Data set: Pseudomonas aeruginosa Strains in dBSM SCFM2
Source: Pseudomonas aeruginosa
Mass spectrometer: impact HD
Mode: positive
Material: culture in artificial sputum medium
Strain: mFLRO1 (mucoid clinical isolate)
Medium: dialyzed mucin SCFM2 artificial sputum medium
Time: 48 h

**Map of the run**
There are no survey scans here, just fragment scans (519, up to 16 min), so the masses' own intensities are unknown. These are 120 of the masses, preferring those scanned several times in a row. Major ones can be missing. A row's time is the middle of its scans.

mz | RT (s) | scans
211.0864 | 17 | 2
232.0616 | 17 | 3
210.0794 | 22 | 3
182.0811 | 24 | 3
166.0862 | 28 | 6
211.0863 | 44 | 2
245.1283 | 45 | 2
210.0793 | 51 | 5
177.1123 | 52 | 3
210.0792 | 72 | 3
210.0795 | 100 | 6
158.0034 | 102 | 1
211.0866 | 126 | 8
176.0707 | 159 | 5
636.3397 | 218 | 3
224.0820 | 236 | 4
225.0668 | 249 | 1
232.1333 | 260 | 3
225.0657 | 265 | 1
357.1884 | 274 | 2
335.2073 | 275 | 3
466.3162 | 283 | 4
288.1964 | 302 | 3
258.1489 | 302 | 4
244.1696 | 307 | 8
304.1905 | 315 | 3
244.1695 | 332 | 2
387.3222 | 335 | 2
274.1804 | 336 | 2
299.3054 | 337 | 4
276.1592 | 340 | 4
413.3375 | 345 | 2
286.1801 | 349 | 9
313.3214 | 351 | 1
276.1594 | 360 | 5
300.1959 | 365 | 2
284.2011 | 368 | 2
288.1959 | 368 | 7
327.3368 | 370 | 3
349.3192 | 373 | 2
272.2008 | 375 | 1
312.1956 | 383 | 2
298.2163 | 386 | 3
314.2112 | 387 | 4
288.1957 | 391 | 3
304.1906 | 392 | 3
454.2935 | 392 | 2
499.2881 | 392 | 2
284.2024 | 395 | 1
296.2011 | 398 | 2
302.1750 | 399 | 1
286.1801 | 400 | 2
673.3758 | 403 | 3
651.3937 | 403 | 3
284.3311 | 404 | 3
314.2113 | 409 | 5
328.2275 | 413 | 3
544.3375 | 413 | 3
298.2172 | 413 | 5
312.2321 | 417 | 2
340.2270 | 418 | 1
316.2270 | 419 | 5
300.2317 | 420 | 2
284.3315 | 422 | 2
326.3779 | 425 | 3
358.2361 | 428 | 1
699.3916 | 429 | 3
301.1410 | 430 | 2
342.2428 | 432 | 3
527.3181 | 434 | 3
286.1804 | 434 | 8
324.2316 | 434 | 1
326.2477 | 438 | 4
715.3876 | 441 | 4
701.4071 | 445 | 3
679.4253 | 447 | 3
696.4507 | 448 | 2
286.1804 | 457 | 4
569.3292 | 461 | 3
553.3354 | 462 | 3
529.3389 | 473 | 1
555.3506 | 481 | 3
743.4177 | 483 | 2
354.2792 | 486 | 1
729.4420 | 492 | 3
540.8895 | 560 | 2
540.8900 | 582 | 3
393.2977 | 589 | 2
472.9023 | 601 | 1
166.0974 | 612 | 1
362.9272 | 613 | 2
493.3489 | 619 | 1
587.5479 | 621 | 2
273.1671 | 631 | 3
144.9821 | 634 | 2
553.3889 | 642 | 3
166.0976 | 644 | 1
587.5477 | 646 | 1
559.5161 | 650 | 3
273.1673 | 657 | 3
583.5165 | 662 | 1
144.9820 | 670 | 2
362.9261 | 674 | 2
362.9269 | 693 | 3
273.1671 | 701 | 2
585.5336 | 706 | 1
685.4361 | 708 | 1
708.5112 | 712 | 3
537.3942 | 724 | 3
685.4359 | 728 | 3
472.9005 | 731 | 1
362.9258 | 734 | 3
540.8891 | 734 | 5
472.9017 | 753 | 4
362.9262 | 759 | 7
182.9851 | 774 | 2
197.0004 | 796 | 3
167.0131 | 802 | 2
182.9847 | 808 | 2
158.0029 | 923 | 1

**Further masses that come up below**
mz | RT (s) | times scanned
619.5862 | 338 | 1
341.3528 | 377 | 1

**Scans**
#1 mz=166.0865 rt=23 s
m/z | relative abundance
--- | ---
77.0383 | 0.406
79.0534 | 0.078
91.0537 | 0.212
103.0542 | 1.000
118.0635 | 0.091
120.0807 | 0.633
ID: Putatively Phenylalanine (C9H11NO2, [M+H]+): NC(Cc1ccccc1)C(=O)O A positional isomer or stereoisomer could give the same spectrum. (Carboxylic acids and derivatives).
Peak formulas, by exact mass:
  120.0807 = C8H10N+ phenylalanine immonium
  103.0542 = C8H7+ (loss of CH5NO2)
  91.0537 = C7H7+ benzyl/tropylium
  79.0534 = C6H7+ (*c1ccccc1)
  77.0383 = C6H5+ phenyl

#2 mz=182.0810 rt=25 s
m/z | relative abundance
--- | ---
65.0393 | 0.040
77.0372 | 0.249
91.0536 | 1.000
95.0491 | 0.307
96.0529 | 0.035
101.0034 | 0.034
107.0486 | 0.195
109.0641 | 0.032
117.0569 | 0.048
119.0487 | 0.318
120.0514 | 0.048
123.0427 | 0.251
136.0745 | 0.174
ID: C9H11NO3, seen as [M+H]+. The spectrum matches Tyrosine, NC(Cc1ccc(O)cc1)C(=O)O (MSI level 2). No standard was run, so an isomer is possible. Class: Organic acids and derivatives > Carboxylic acids and derivatives.
Peak formulas, by exact mass:
  136.0745 = C8H10NO+ tyrosine immonium
  119.0487 = C8H7O+ (loss of CH5NO2)
  109.0641 = C7H9O+ (*Cc1ccc(O)cc1)
  107.0486 = C7H7O+ hydroxybenzyl
  95.0491 = C6H7O+ (*c1ccc(O)cc1)
  91.0536 = C7H7+ benzyl/tropylium
  65.0393 = C5H5+ (loss of C4H7NO3)

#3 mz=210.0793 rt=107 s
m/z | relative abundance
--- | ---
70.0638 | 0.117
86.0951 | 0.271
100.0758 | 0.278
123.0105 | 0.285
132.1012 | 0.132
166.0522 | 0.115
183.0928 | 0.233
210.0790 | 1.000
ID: [M+H]+ of C7H15NO4S: 3[N-Morpholino]propane sulfonic acid, O=S(=O)(O)CCCN1CCOCC1. Likely class: Oxazinanes.
Candidates for C7H15NO4S [M+H]+, with the chance of each:
  3[N-Morpholino]propane sulfonic acid, O=S(=O)(O)CCCN1CCOCC1 92%
  other 8%
Peak formulas, by exact mass:
  210.0790 = precursor
  166.0522 = C5H12NO3S+ (loss of C2H4O)
  132.1012 = C6H14NO2+ (loss of CH2O2S)
  123.0105 = C3H7O3S+ (loss of C4H9NO)
  100.0758 = C5H10NO+ methylene-morpholinium

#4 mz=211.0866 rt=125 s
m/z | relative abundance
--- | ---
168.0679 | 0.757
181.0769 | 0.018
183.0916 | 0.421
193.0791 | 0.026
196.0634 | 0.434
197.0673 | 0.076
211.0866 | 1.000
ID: Level 2: Pyocyanin | C13H10N2O | [M+H]+ | c12ccccc1n(C)c1cccc(=O)c-1n2. Belongs to Organoheterocyclic compounds / Diazanaphthalenes.
Peak formulas, by exact mass:
  211.0866 = precursor
  196.0634 = C12H8N2O+•
  183.0916 = C12H11N2+ (loss of CO)
  168.0679 = C11H8N2+•

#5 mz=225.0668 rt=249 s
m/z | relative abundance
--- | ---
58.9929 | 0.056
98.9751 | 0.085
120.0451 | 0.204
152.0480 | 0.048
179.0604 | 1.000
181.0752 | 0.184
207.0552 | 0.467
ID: [M+H]+ of C13H8N2O2: phenazine-1-carboxylic acid, O=C(O)c1cccc2nc3ccccc3nc12. Likely class: Diazanaphthalenes.
Candidates for C13H8N2O2 [M+H]+, with the chance of each:
  phenazine-1-carboxylic acid, O=C(O)c1cccc2nc3ccccc3nc12 92%
  other 8%
Peak formulas, by exact mass:
  207.0552 = C13H7N2O+ (loss of H2O)
  181.0752 = C12H9N2+ (loss of CO2)
  179.0604 = C12H7N2+ (loss of CH2O2)
  120.0451 = C7H6NO+ (loss of C6H3NO)

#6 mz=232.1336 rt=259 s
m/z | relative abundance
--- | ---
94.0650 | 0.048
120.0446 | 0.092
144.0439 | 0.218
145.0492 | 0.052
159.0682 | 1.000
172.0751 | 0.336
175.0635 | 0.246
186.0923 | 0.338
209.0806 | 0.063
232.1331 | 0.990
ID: [M+H]+ of C14H17NO2; best candidate, uncertain: 1-hydroxy-2-pentylquinolin-4-one, CCCCCc1cc(=O)c2ccccc2n1O. Likely class: Quinolines and derivatives.
Candidates for C14H17NO2 [M+H]+, with the chance of each:
  1-hydroxy-2-pentylquinolin-4-one, CCCCCc1cc(=O)c2ccccc2n1O 56%
  other 44%
Peak formulas, by exact mass:
  232.1331 = precursor
  172.0751 = C11H10NO+ (loss of C3H8O)
  159.0682 = C10H9NO+•
  144.0439 = C9H6NO+ (loss of C5H12O)
  120.0446 = C7H6NO+ (loss of C7H12O)
  94.0650 = C6H8N+ (loss of C8H10O2)

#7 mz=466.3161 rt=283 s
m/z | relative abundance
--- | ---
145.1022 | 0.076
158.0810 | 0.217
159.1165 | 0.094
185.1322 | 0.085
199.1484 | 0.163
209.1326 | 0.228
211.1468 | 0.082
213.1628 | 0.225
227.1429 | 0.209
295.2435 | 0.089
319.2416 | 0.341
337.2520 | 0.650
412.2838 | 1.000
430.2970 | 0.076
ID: glycocholic acid, C26H43NO6, [M+H]+, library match (level 2). SMILES CC(CCC(=O)NCC(=O)O)C1CCC2C3C(O)CC4CC(O)CCC4(C)C3CC(O)C12C. Class: Lipids and lipid-like molecules / Steroids and steroid derivatives.
Peak formulas, by exact mass:
  412.2838 = C26H38NO3+ (loss of 3 H2O)
  337.2520 = C24H33O+
  319.2416 = C24H31+
  227.1429 = C16H19O+
  213.1628 = C16H21+
  211.1468 = C16H19+
  209.1326 = C16H17+
  199.1484 = C15H19+
  185.1322 = C14H17+
  159.1165 = C12H15+
  158.0810 = C7H12NO3+ (*C(C)CCC(=O)NCC(=O)O)

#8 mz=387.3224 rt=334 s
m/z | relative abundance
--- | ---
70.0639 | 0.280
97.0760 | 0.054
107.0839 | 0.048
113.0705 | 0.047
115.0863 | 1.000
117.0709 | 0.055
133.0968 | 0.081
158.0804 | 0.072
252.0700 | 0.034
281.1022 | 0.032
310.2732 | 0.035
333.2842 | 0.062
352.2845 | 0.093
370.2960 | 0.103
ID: [M+H]+ of C21H42N2O4; a weak lead is 3-hydroxyhexadecanoyl ornithine, CCCCCCCCCCCCCC(O)CC(=O)NC(CCCN)C(=O)O or something close to it. Likely class: Carboxylic acids and derivatives.
Candidates for C21H42N2O4 [M+H]+, with the chance of each:
  3-hydroxyhexadecanoyl ornithine, CCCCCCCCCCCCCC(O)CC(=O)NC(CCCN)C(=O)O 21%
  other 79%
Peak formulas, by exact mass:
  352.2845 = C21H38NO3+ (loss of H2O + NH3)
  158.0804 = C7H12NO3+
  133.0968 = C5H13N2O2+
  115.0863 = C5H11N2O+
  113.0705 = C5H9N2O+
  97.0760 = C5H9N2+

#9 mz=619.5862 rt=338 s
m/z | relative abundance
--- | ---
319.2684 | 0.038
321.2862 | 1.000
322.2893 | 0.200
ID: Tentatively the lipid FA 14:0 amide of putrescine (C18H38N2O, [2M+Na]+). Another ion of the same compound would help confirm this.
Peak formulas, by exact mass:
  321.2862 = C18H38N2NaO+

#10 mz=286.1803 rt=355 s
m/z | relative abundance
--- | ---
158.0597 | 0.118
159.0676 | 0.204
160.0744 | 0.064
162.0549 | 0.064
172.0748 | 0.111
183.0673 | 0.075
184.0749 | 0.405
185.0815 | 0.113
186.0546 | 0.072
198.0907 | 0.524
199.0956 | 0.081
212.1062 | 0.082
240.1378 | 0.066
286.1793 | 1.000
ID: C18H23NO2, [M+H]+, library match (level 2). SMILES CCCCCC=CCc1c(C)c(O)c2ccccc2[n+]1[O-].
Peak formulas, by exact mass:
  286.1793 = precursor
  240.1378 = C16H18NO+ (loss of C2H6O)
  212.1062 = C14H14NO+ (loss of C4H10O)
  198.0907 = C13H12NO+ (loss of C5H12O)
  186.0546 = C11H8NO2+ (loss of C7H16)
  184.0749 = C12H10NO+ (loss of C6H14O)
  183.0673 = C12H9NO+•
  172.0748 = C11H10NO+ (loss of C7H14O)
  162.0549 = C9H8NO2+ (loss of C9H16)
  160.0744 = C10H10NO+ (loss of C8H14O)
  159.0676 = C10H9NO+•
  158.0597 = C10H8NO+ (loss of C8H16O)

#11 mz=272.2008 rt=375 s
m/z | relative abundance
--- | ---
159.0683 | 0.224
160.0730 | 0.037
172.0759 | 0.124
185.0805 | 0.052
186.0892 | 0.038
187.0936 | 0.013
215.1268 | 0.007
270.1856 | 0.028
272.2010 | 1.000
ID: [M+H]+ of C18H25NO; best candidate, uncertain: 2-Nonylquinolin-4(1h)-One, CCCCCCCCCc1cc(=O)c2ccccc2[nH]1. Likely class: Quinolines and derivatives.
Candidates for C18H25NO [M+H]+, with the chance of each:
  2-Nonylquinolin-4(1h)-One, CCCCCCCCCc1cc(=O)c2ccccc2[nH]1 64%
  3-methyl-2-octyl-1H-quinolin-4-one, CCCCCCCCc1[nH]c2ccccc2c(=O)c1C 4%
  other 32%
Peak formulas, by exact mass:
  272.2010 = precursor
  172.0759 = C11H10NO+ (loss of C7H16)
  159.0683 = C10H9NO+•

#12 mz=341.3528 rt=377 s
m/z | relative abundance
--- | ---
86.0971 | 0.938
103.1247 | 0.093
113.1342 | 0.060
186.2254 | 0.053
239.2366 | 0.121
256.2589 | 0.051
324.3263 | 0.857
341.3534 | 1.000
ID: C21H44N2O, [M+H]+, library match (level 2). SMILES CCCCCCCCCCCCCCCC(=O)NCCCCCN Branching and double-bond position are not determined by this spectrum.
Peak formulas, by exact mass:
  341.3534 = precursor
  324.3263 = C21H42NO+ (loss of NH3)
  239.2366 = C16H31O+ (loss of C5H14N2)
  86.0971 = C5H12N+

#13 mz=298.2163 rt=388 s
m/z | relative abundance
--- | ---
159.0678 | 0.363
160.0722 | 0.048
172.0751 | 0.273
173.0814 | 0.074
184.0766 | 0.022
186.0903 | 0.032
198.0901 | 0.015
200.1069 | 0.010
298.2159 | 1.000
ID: [M+H]+ of C20H27NO; a weak lead is CCCCCCCCC=CCc1cc(=O)c2ccccc2[nH]1 or something close to it. Likely class: Quinolines and derivatives.
Peak formulas, by exact mass:
  298.2159 = precursor
  198.0901 = C13H12NO+ (loss of C7H16)
  186.0903 = C12H12NO+ (loss of C8H16)
  172.0751 = C11H10NO+ (loss of C9H18)
  159.0678 = C10H9NO+•

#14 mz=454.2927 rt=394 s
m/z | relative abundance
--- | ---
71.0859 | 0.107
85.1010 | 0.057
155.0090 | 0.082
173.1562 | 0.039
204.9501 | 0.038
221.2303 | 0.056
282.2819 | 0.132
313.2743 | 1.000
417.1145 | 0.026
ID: Level 3: LPE 16:0 | C21H44NO7P | [M+H]+.
Peak formulas, by exact mass:
  85.1010 = C6H13+
  71.0859 = C5H11+

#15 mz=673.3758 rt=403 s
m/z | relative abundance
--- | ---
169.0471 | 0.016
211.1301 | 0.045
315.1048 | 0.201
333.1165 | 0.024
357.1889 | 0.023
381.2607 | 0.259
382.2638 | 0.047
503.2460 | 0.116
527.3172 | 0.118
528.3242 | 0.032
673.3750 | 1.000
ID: [M+Na]+ of C32H58O13; a weak lead is Rha-Rha-C10-C10, CCCCCCCC(CC(=O)O)OC(=O)CC(CCCCCCC)OC1OC(C)C(O)C(O)C1OC1OC(C)C(O)C(O)C1O or something close to it. Likely class: Fatty Acyls.
Peak formulas, by exact mass:
  673.3750 = precursor
  527.3172 = C26H48NaO9+ (loss of C6H10O4)
  503.2460 = C22H40NaO11+ (loss of C10H18O2)
  381.2607 = C20H38NaO5+
  333.1165 = C14H21O9+
  315.1048 = C12H20NaO8+
  211.1301 = C10H20NaO3+
  169.0471 = C6H10NaO4+

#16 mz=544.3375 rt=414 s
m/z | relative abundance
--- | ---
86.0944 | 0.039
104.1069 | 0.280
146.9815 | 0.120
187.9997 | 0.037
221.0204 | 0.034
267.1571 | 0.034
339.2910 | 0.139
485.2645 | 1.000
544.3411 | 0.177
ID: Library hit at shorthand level: LPC 18:1 | C26H52NO7P | [M+Na]+. Compound class: lysophosphatidylcholine.
Peak formulas, by exact mass:
  544.3411 = precursor
  339.2910 = C24H37N+•
  146.9815 = C2H5NaO4P+
  104.1069 = C5H14NO+

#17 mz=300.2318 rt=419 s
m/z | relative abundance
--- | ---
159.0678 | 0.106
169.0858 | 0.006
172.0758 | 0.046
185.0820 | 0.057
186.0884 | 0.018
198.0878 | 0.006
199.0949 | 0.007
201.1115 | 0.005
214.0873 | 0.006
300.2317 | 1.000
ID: [M+H]+ of C20H29NO; a weak lead is 2-Undecyl-4(1H)-quinolinone, CCCCCCCCCCCc1cc(=O)c2ccccc2[nH]1 or something close to it. Likely class: Quinolines and derivatives.
Peak formulas, by exact mass:
  300.2317 = precursor
  172.0758 = C11H10NO+ (loss of C9H20)
  159.0678 = C10H9NO+•

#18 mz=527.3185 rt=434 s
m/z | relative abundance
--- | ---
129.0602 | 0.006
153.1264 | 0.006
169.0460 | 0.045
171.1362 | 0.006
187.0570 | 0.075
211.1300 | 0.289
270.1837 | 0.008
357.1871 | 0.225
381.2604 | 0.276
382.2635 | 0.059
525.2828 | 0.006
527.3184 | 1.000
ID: Likely Rha-C10-C10, CCCCCCCC(CC(=O)O)OC(=O)CC(CCCCCCC)OC1OC(C)C(O)C(O)C1O or a close isomer (C26H48O9, [M+Na]+). Likely class: Fatty Acyls.
Peak formulas, by exact mass:
  527.3184 = precursor
  381.2604 = C20H38NaO5+ (loss of C6H10O4)
  357.1871 = C16H30NaO7+ (loss of C10H18O2)
  211.1300 = C10H20NaO3+
  187.0570 = C6H12NaO5+
  169.0460 = C6H10NaO4+

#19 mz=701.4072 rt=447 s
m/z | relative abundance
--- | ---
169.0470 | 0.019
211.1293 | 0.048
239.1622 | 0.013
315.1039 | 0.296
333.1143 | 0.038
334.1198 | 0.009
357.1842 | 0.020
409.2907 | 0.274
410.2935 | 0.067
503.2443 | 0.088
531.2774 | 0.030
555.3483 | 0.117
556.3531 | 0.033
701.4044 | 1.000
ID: [M+Na]+ of C34H62O13; a weak lead is CCCCCCCCCC(CC(=O)O)OC(=O)CC(CCCCCCC)OC1OC(C)C(O)C(O)C1OC1OC(C)C(O)C(O)C1O or something close to it. Likely class: Fatty Acyls.
Candidates for C34H62O13 [M+Na]+, with the chance of each:
  CCCCCCCCCC(CC(=O)O)OC(=O)CC(CCCCCCC)OC1OC(C)C(O)C(O)C1OC1OC(C)C(O)C(O)C1O 38%
  other 62%
Peak formulas, by exact mass:
  701.4044 = precursor
  555.3483 = C28H52NaO9+ (loss of C6H10O4)
  503.2443 = C22H40NaO11+ (loss of C12H22O2)
  409.2907 = C22H42NaO5+
  357.1842 = C25H25O2+
  333.1143 = C12H22NaO9+
  315.1039 = C12H20NaO8+
  239.1622 = C12H24NaO3+
  211.1293 = C10H20NaO3+
  169.0470 = C6H10NaO4+

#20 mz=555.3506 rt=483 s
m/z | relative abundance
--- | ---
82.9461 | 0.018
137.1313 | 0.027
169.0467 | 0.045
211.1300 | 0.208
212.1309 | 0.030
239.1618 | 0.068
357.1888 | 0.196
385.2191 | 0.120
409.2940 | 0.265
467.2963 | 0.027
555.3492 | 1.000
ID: [M+Na]+ of C28H52O9; a weak lead is CCCCCCCCCC(CC(=O)O)OC(=O)CC(CCCCCCC)OC1OC(C)C(O)C(O)C1O or something close to it. Likely class: Fatty Acyls.
Candidates for C28H52O9 [M+Na]+, with the chance of each:
  CCCCCCCCCC(CC(=O)O)OC(=O)CC(CCCCCCC)OC1OC(C)C(O)C(O)C1O 40%
  CCCCCCCCCC(CC(=O)OC(CCCCCCC)CC(=O)O)OC1OC(C)C(O)C(O)C1O 15%
  other 45%
Peak formulas, by exact mass:
  555.3492 = precursor
  467.2963 = C24H44NaO7+ (loss of C4H8O2)
  409.2940 = C24H41O5+
  385.2191 = C18H34NaO7+ (loss of C10H18O2)
  239.1618 = C12H24NaO3+
  211.1300 = C10H20NaO3+
  169.0467 = C6H10NaO4+
  137.1313 = C10H17+

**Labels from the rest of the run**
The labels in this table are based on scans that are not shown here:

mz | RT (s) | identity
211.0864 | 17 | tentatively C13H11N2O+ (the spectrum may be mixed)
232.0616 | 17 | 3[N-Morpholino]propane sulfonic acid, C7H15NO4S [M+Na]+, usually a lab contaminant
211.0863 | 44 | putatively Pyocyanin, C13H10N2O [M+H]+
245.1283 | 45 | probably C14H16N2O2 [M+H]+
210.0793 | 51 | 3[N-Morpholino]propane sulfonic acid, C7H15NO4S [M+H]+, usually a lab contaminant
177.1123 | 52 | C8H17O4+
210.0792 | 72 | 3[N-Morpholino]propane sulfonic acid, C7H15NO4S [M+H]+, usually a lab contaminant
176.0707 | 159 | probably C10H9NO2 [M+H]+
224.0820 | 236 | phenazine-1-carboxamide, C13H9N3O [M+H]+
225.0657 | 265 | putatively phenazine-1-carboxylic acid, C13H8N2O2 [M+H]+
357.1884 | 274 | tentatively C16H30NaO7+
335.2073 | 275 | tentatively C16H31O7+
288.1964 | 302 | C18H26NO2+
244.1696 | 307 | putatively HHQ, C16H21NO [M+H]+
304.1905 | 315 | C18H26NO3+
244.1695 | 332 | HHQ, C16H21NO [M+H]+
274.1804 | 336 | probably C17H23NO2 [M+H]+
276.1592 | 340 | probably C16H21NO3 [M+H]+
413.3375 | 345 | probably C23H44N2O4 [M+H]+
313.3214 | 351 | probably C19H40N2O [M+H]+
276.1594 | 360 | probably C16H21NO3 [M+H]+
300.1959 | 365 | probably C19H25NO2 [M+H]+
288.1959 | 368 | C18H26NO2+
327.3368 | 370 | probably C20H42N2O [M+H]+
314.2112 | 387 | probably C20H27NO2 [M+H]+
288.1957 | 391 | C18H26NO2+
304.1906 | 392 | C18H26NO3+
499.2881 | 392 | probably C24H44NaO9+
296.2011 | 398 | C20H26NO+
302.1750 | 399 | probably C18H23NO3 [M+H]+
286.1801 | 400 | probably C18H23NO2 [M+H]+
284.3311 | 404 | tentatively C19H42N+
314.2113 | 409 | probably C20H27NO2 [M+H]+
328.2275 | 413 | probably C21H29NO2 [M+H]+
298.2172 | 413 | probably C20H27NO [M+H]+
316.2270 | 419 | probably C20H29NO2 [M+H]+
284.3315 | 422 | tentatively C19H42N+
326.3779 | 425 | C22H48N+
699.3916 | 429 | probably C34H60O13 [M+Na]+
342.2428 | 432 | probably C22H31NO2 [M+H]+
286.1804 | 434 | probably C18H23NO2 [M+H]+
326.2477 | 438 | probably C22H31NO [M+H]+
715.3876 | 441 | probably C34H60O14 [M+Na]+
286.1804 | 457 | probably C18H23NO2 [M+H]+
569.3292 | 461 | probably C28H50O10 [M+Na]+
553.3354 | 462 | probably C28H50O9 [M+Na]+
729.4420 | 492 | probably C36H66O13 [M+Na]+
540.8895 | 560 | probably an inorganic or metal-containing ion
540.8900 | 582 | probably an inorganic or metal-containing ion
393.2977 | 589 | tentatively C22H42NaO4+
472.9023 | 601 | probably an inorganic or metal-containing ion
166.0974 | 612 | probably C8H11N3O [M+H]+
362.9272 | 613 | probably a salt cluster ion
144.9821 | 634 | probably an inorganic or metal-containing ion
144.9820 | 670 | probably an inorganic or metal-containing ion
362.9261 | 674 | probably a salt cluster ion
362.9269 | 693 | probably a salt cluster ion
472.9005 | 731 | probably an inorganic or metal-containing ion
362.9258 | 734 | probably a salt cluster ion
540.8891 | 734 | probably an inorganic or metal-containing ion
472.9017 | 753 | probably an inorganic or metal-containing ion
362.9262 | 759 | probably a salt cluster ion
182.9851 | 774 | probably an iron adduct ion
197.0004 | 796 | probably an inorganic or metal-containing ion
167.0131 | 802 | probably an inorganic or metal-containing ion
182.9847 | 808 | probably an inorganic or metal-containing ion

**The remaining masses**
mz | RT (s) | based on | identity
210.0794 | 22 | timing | probably [M+H]+ of the molecule that gives 232.0616 (3[N-Morpholino]propane sulfonic acid), usually a lab contaminant
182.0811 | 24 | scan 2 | putatively Tyrosine, C9H11NO3 [M+H]+
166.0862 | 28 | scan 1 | putatively Phenylalanine, C9H11NO2 [M+H]+
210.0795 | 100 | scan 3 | 3[N-Morpholino]propane sulfonic acid, C7H15NO4S [M+H]+, usually a lab contaminant
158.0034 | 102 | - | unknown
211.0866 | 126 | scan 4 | putatively Pyocyanin, C13H10N2O [M+H]+
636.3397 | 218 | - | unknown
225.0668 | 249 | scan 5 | phenazine-1-carboxylic acid, C13H8N2O2 [M+H]+
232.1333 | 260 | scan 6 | tentatively 1-hydroxy-2-pentylquinolin-4-one, C14H17NO2 [M+H]+
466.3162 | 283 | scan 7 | putatively glycocholic acid, C26H43NO6 [M+H]+
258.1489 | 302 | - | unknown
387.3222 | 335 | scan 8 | tentatively 3-hydroxyhexadecanoyl ornithine or an isomer, C21H42N2O4 [M+H]+
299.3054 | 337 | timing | probably [M+H]+ of the molecule that gives 619.5862 (tentatively FA 14:0 amide of putrescine)
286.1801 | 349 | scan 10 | putatively CCCCCC=CCc1c(C)c(O)c2ccccc2[n+]1[O-], C18H23NO2 [M+H]+
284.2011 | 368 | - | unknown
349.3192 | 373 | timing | probably [M+Na]+ of the molecule that gives 327.3368 (C20H42N2O)
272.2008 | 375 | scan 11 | tentatively 2-Nonylquinolin-4(1h)-One, C18H25NO [M+H]+
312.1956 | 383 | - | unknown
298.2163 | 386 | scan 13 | tentatively CCCCCCCCC=CCc1cc(=O)c2ccccc2[nH]1 or an isomer, C20H27NO [M+H]+
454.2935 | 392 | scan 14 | LPE 16:0, C21H44NO7P [M+H]+
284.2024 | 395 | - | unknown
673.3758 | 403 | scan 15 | tentatively Rha-Rha-C10-C10 or an isomer, C32H58O13 [M+Na]+
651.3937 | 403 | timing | probably [M+H]+ of the molecule that gives 673.3758 (tentatively Rha-Rha-C10-C10 or an isomer)
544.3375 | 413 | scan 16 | putatively LPC 18:1, C26H52NO7P [M+Na]+
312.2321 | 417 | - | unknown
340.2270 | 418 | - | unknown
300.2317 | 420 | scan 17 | tentatively 2-Undecyl-4(1H)-quinolinone or an isomer, C20H29NO [M+H]+
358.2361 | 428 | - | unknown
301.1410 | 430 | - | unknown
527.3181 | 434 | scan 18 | likely Rha-C10-C10 or an isomer, C26H48O9 [M+Na]+
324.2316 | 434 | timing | probably [M+H-H2O]+ of the molecule that gives 342.2428 (C22H31NO2)
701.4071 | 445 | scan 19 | tentatively CCCCCCCCCC(CC(=O)O)OC(=O)CC(CCCCCCC)OC1OC(C)C(O)C(O)C1OC1OC(C)C(O)C(O)C1O or an isomer, C34H62O13 [M+Na]+
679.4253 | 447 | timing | probably [M+H]+ of the molecule that gives 701.4071 (C34H62O13)
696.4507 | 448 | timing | probably [M+NH4]+ of the molecule that gives 701.4071 (C34H62O13)
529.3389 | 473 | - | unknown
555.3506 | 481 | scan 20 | tentatively CCCCCCCCCC(CC(=O)O)OC(=O)CC(CCCCCCC)OC1OC(C)C(O)C(O)C1O or an isomer, C28H52O9 [M+Na]+
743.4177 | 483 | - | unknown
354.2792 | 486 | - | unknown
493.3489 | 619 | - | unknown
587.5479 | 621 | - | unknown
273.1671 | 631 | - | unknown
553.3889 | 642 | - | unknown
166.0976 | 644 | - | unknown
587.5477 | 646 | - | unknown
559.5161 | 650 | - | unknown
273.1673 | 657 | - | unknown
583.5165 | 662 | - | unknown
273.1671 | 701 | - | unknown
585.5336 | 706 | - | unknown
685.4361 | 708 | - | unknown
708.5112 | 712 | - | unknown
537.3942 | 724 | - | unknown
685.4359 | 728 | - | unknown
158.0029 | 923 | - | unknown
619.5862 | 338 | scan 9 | tentatively FA 14:0 amide of putrescine, C18H38N2O [2M+Na]+
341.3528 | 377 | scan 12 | putatively CCCCCCCCCCCCCCCC(=O)NCCCCCN or an isomer, C21H44N2O [M+H]+

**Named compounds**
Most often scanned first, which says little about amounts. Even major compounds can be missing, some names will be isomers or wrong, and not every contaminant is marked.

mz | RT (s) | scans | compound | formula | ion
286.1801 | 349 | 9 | putatively CCCCCC=CCc1c(C)c(O)c2ccccc2[n+]1[O-] | C18H23NO2 | [M+H]+
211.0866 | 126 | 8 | putatively Pyocyanin | C13H10N2O | [M+H]+
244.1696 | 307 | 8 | putatively HHQ | C16H21NO | [M+H]+
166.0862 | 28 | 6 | putatively Phenylalanine | C9H11NO2 | [M+H]+
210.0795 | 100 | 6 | 3[N-Morpholino]propane sulfonic acid, usually a lab contaminant | C7H15NO4S | [M+H]+
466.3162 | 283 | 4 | putatively glycocholic acid | C26H43NO6 | [M+H]+
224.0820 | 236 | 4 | phenazine-1-carboxamide | C13H9N3O | [M+H]+
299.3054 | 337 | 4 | tentatively FA 14:0 amide of putrescine | C18H38N2O | probably [M+H]+
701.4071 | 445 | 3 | tentatively CCCCCCCCCC(CC(=O)O)OC(=O)CC(CCCCCCC)OC1OC(C)C(O)C(O)C1OC1OC(C)C(O)C(O)C1O or an isomer | C34H62O13 | [M+Na]+
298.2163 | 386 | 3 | tentatively CCCCCCCCC=CCc1cc(=O)c2ccccc2[nH]1 or an isomer | C20H27NO | [M+H]+
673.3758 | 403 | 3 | tentatively Rha-Rha-C10-C10 or an isomer | C32H58O13 | [M+Na]+
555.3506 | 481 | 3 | tentatively CCCCCCCCCC(CC(=O)O)OC(=O)CC(CCCCCCC)OC1OC(C)C(O)C(O)C1O or an isomer | C28H52O9 | [M+Na]+
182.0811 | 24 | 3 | putatively Tyrosine | C9H11NO3 | [M+H]+
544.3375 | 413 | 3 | putatively LPC 18:1 | C26H52NO7P | [M+Na]+
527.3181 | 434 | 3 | likely Rha-C10-C10 or an isomer | C26H48O9 | [M+Na]+
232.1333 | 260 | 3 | tentatively 1-hydroxy-2-pentylquinolin-4-one | C14H17NO2 | [M+H]+
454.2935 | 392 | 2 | LPE 16:0 | C21H44NO7P | [M+H]+
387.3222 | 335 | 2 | tentatively 3-hydroxyhexadecanoyl ornithine or an isomer | C21H42N2O4 | [M+H]+
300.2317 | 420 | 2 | tentatively 2-Undecyl-4(1H)-quinolinone or an isomer | C20H29NO | [M+H]+
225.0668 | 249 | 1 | phenazine-1-carboxylic acid | C13H8N2O2 | [M+H]+
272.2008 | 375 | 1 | tentatively 2-Nonylquinolin-4(1h)-One | C18H25NO | [M+H]+
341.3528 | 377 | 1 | putatively CCCCCCCCCCCCCCCC(=O)NCCCCCN or an isomer | C21H44N2O | [M+H]+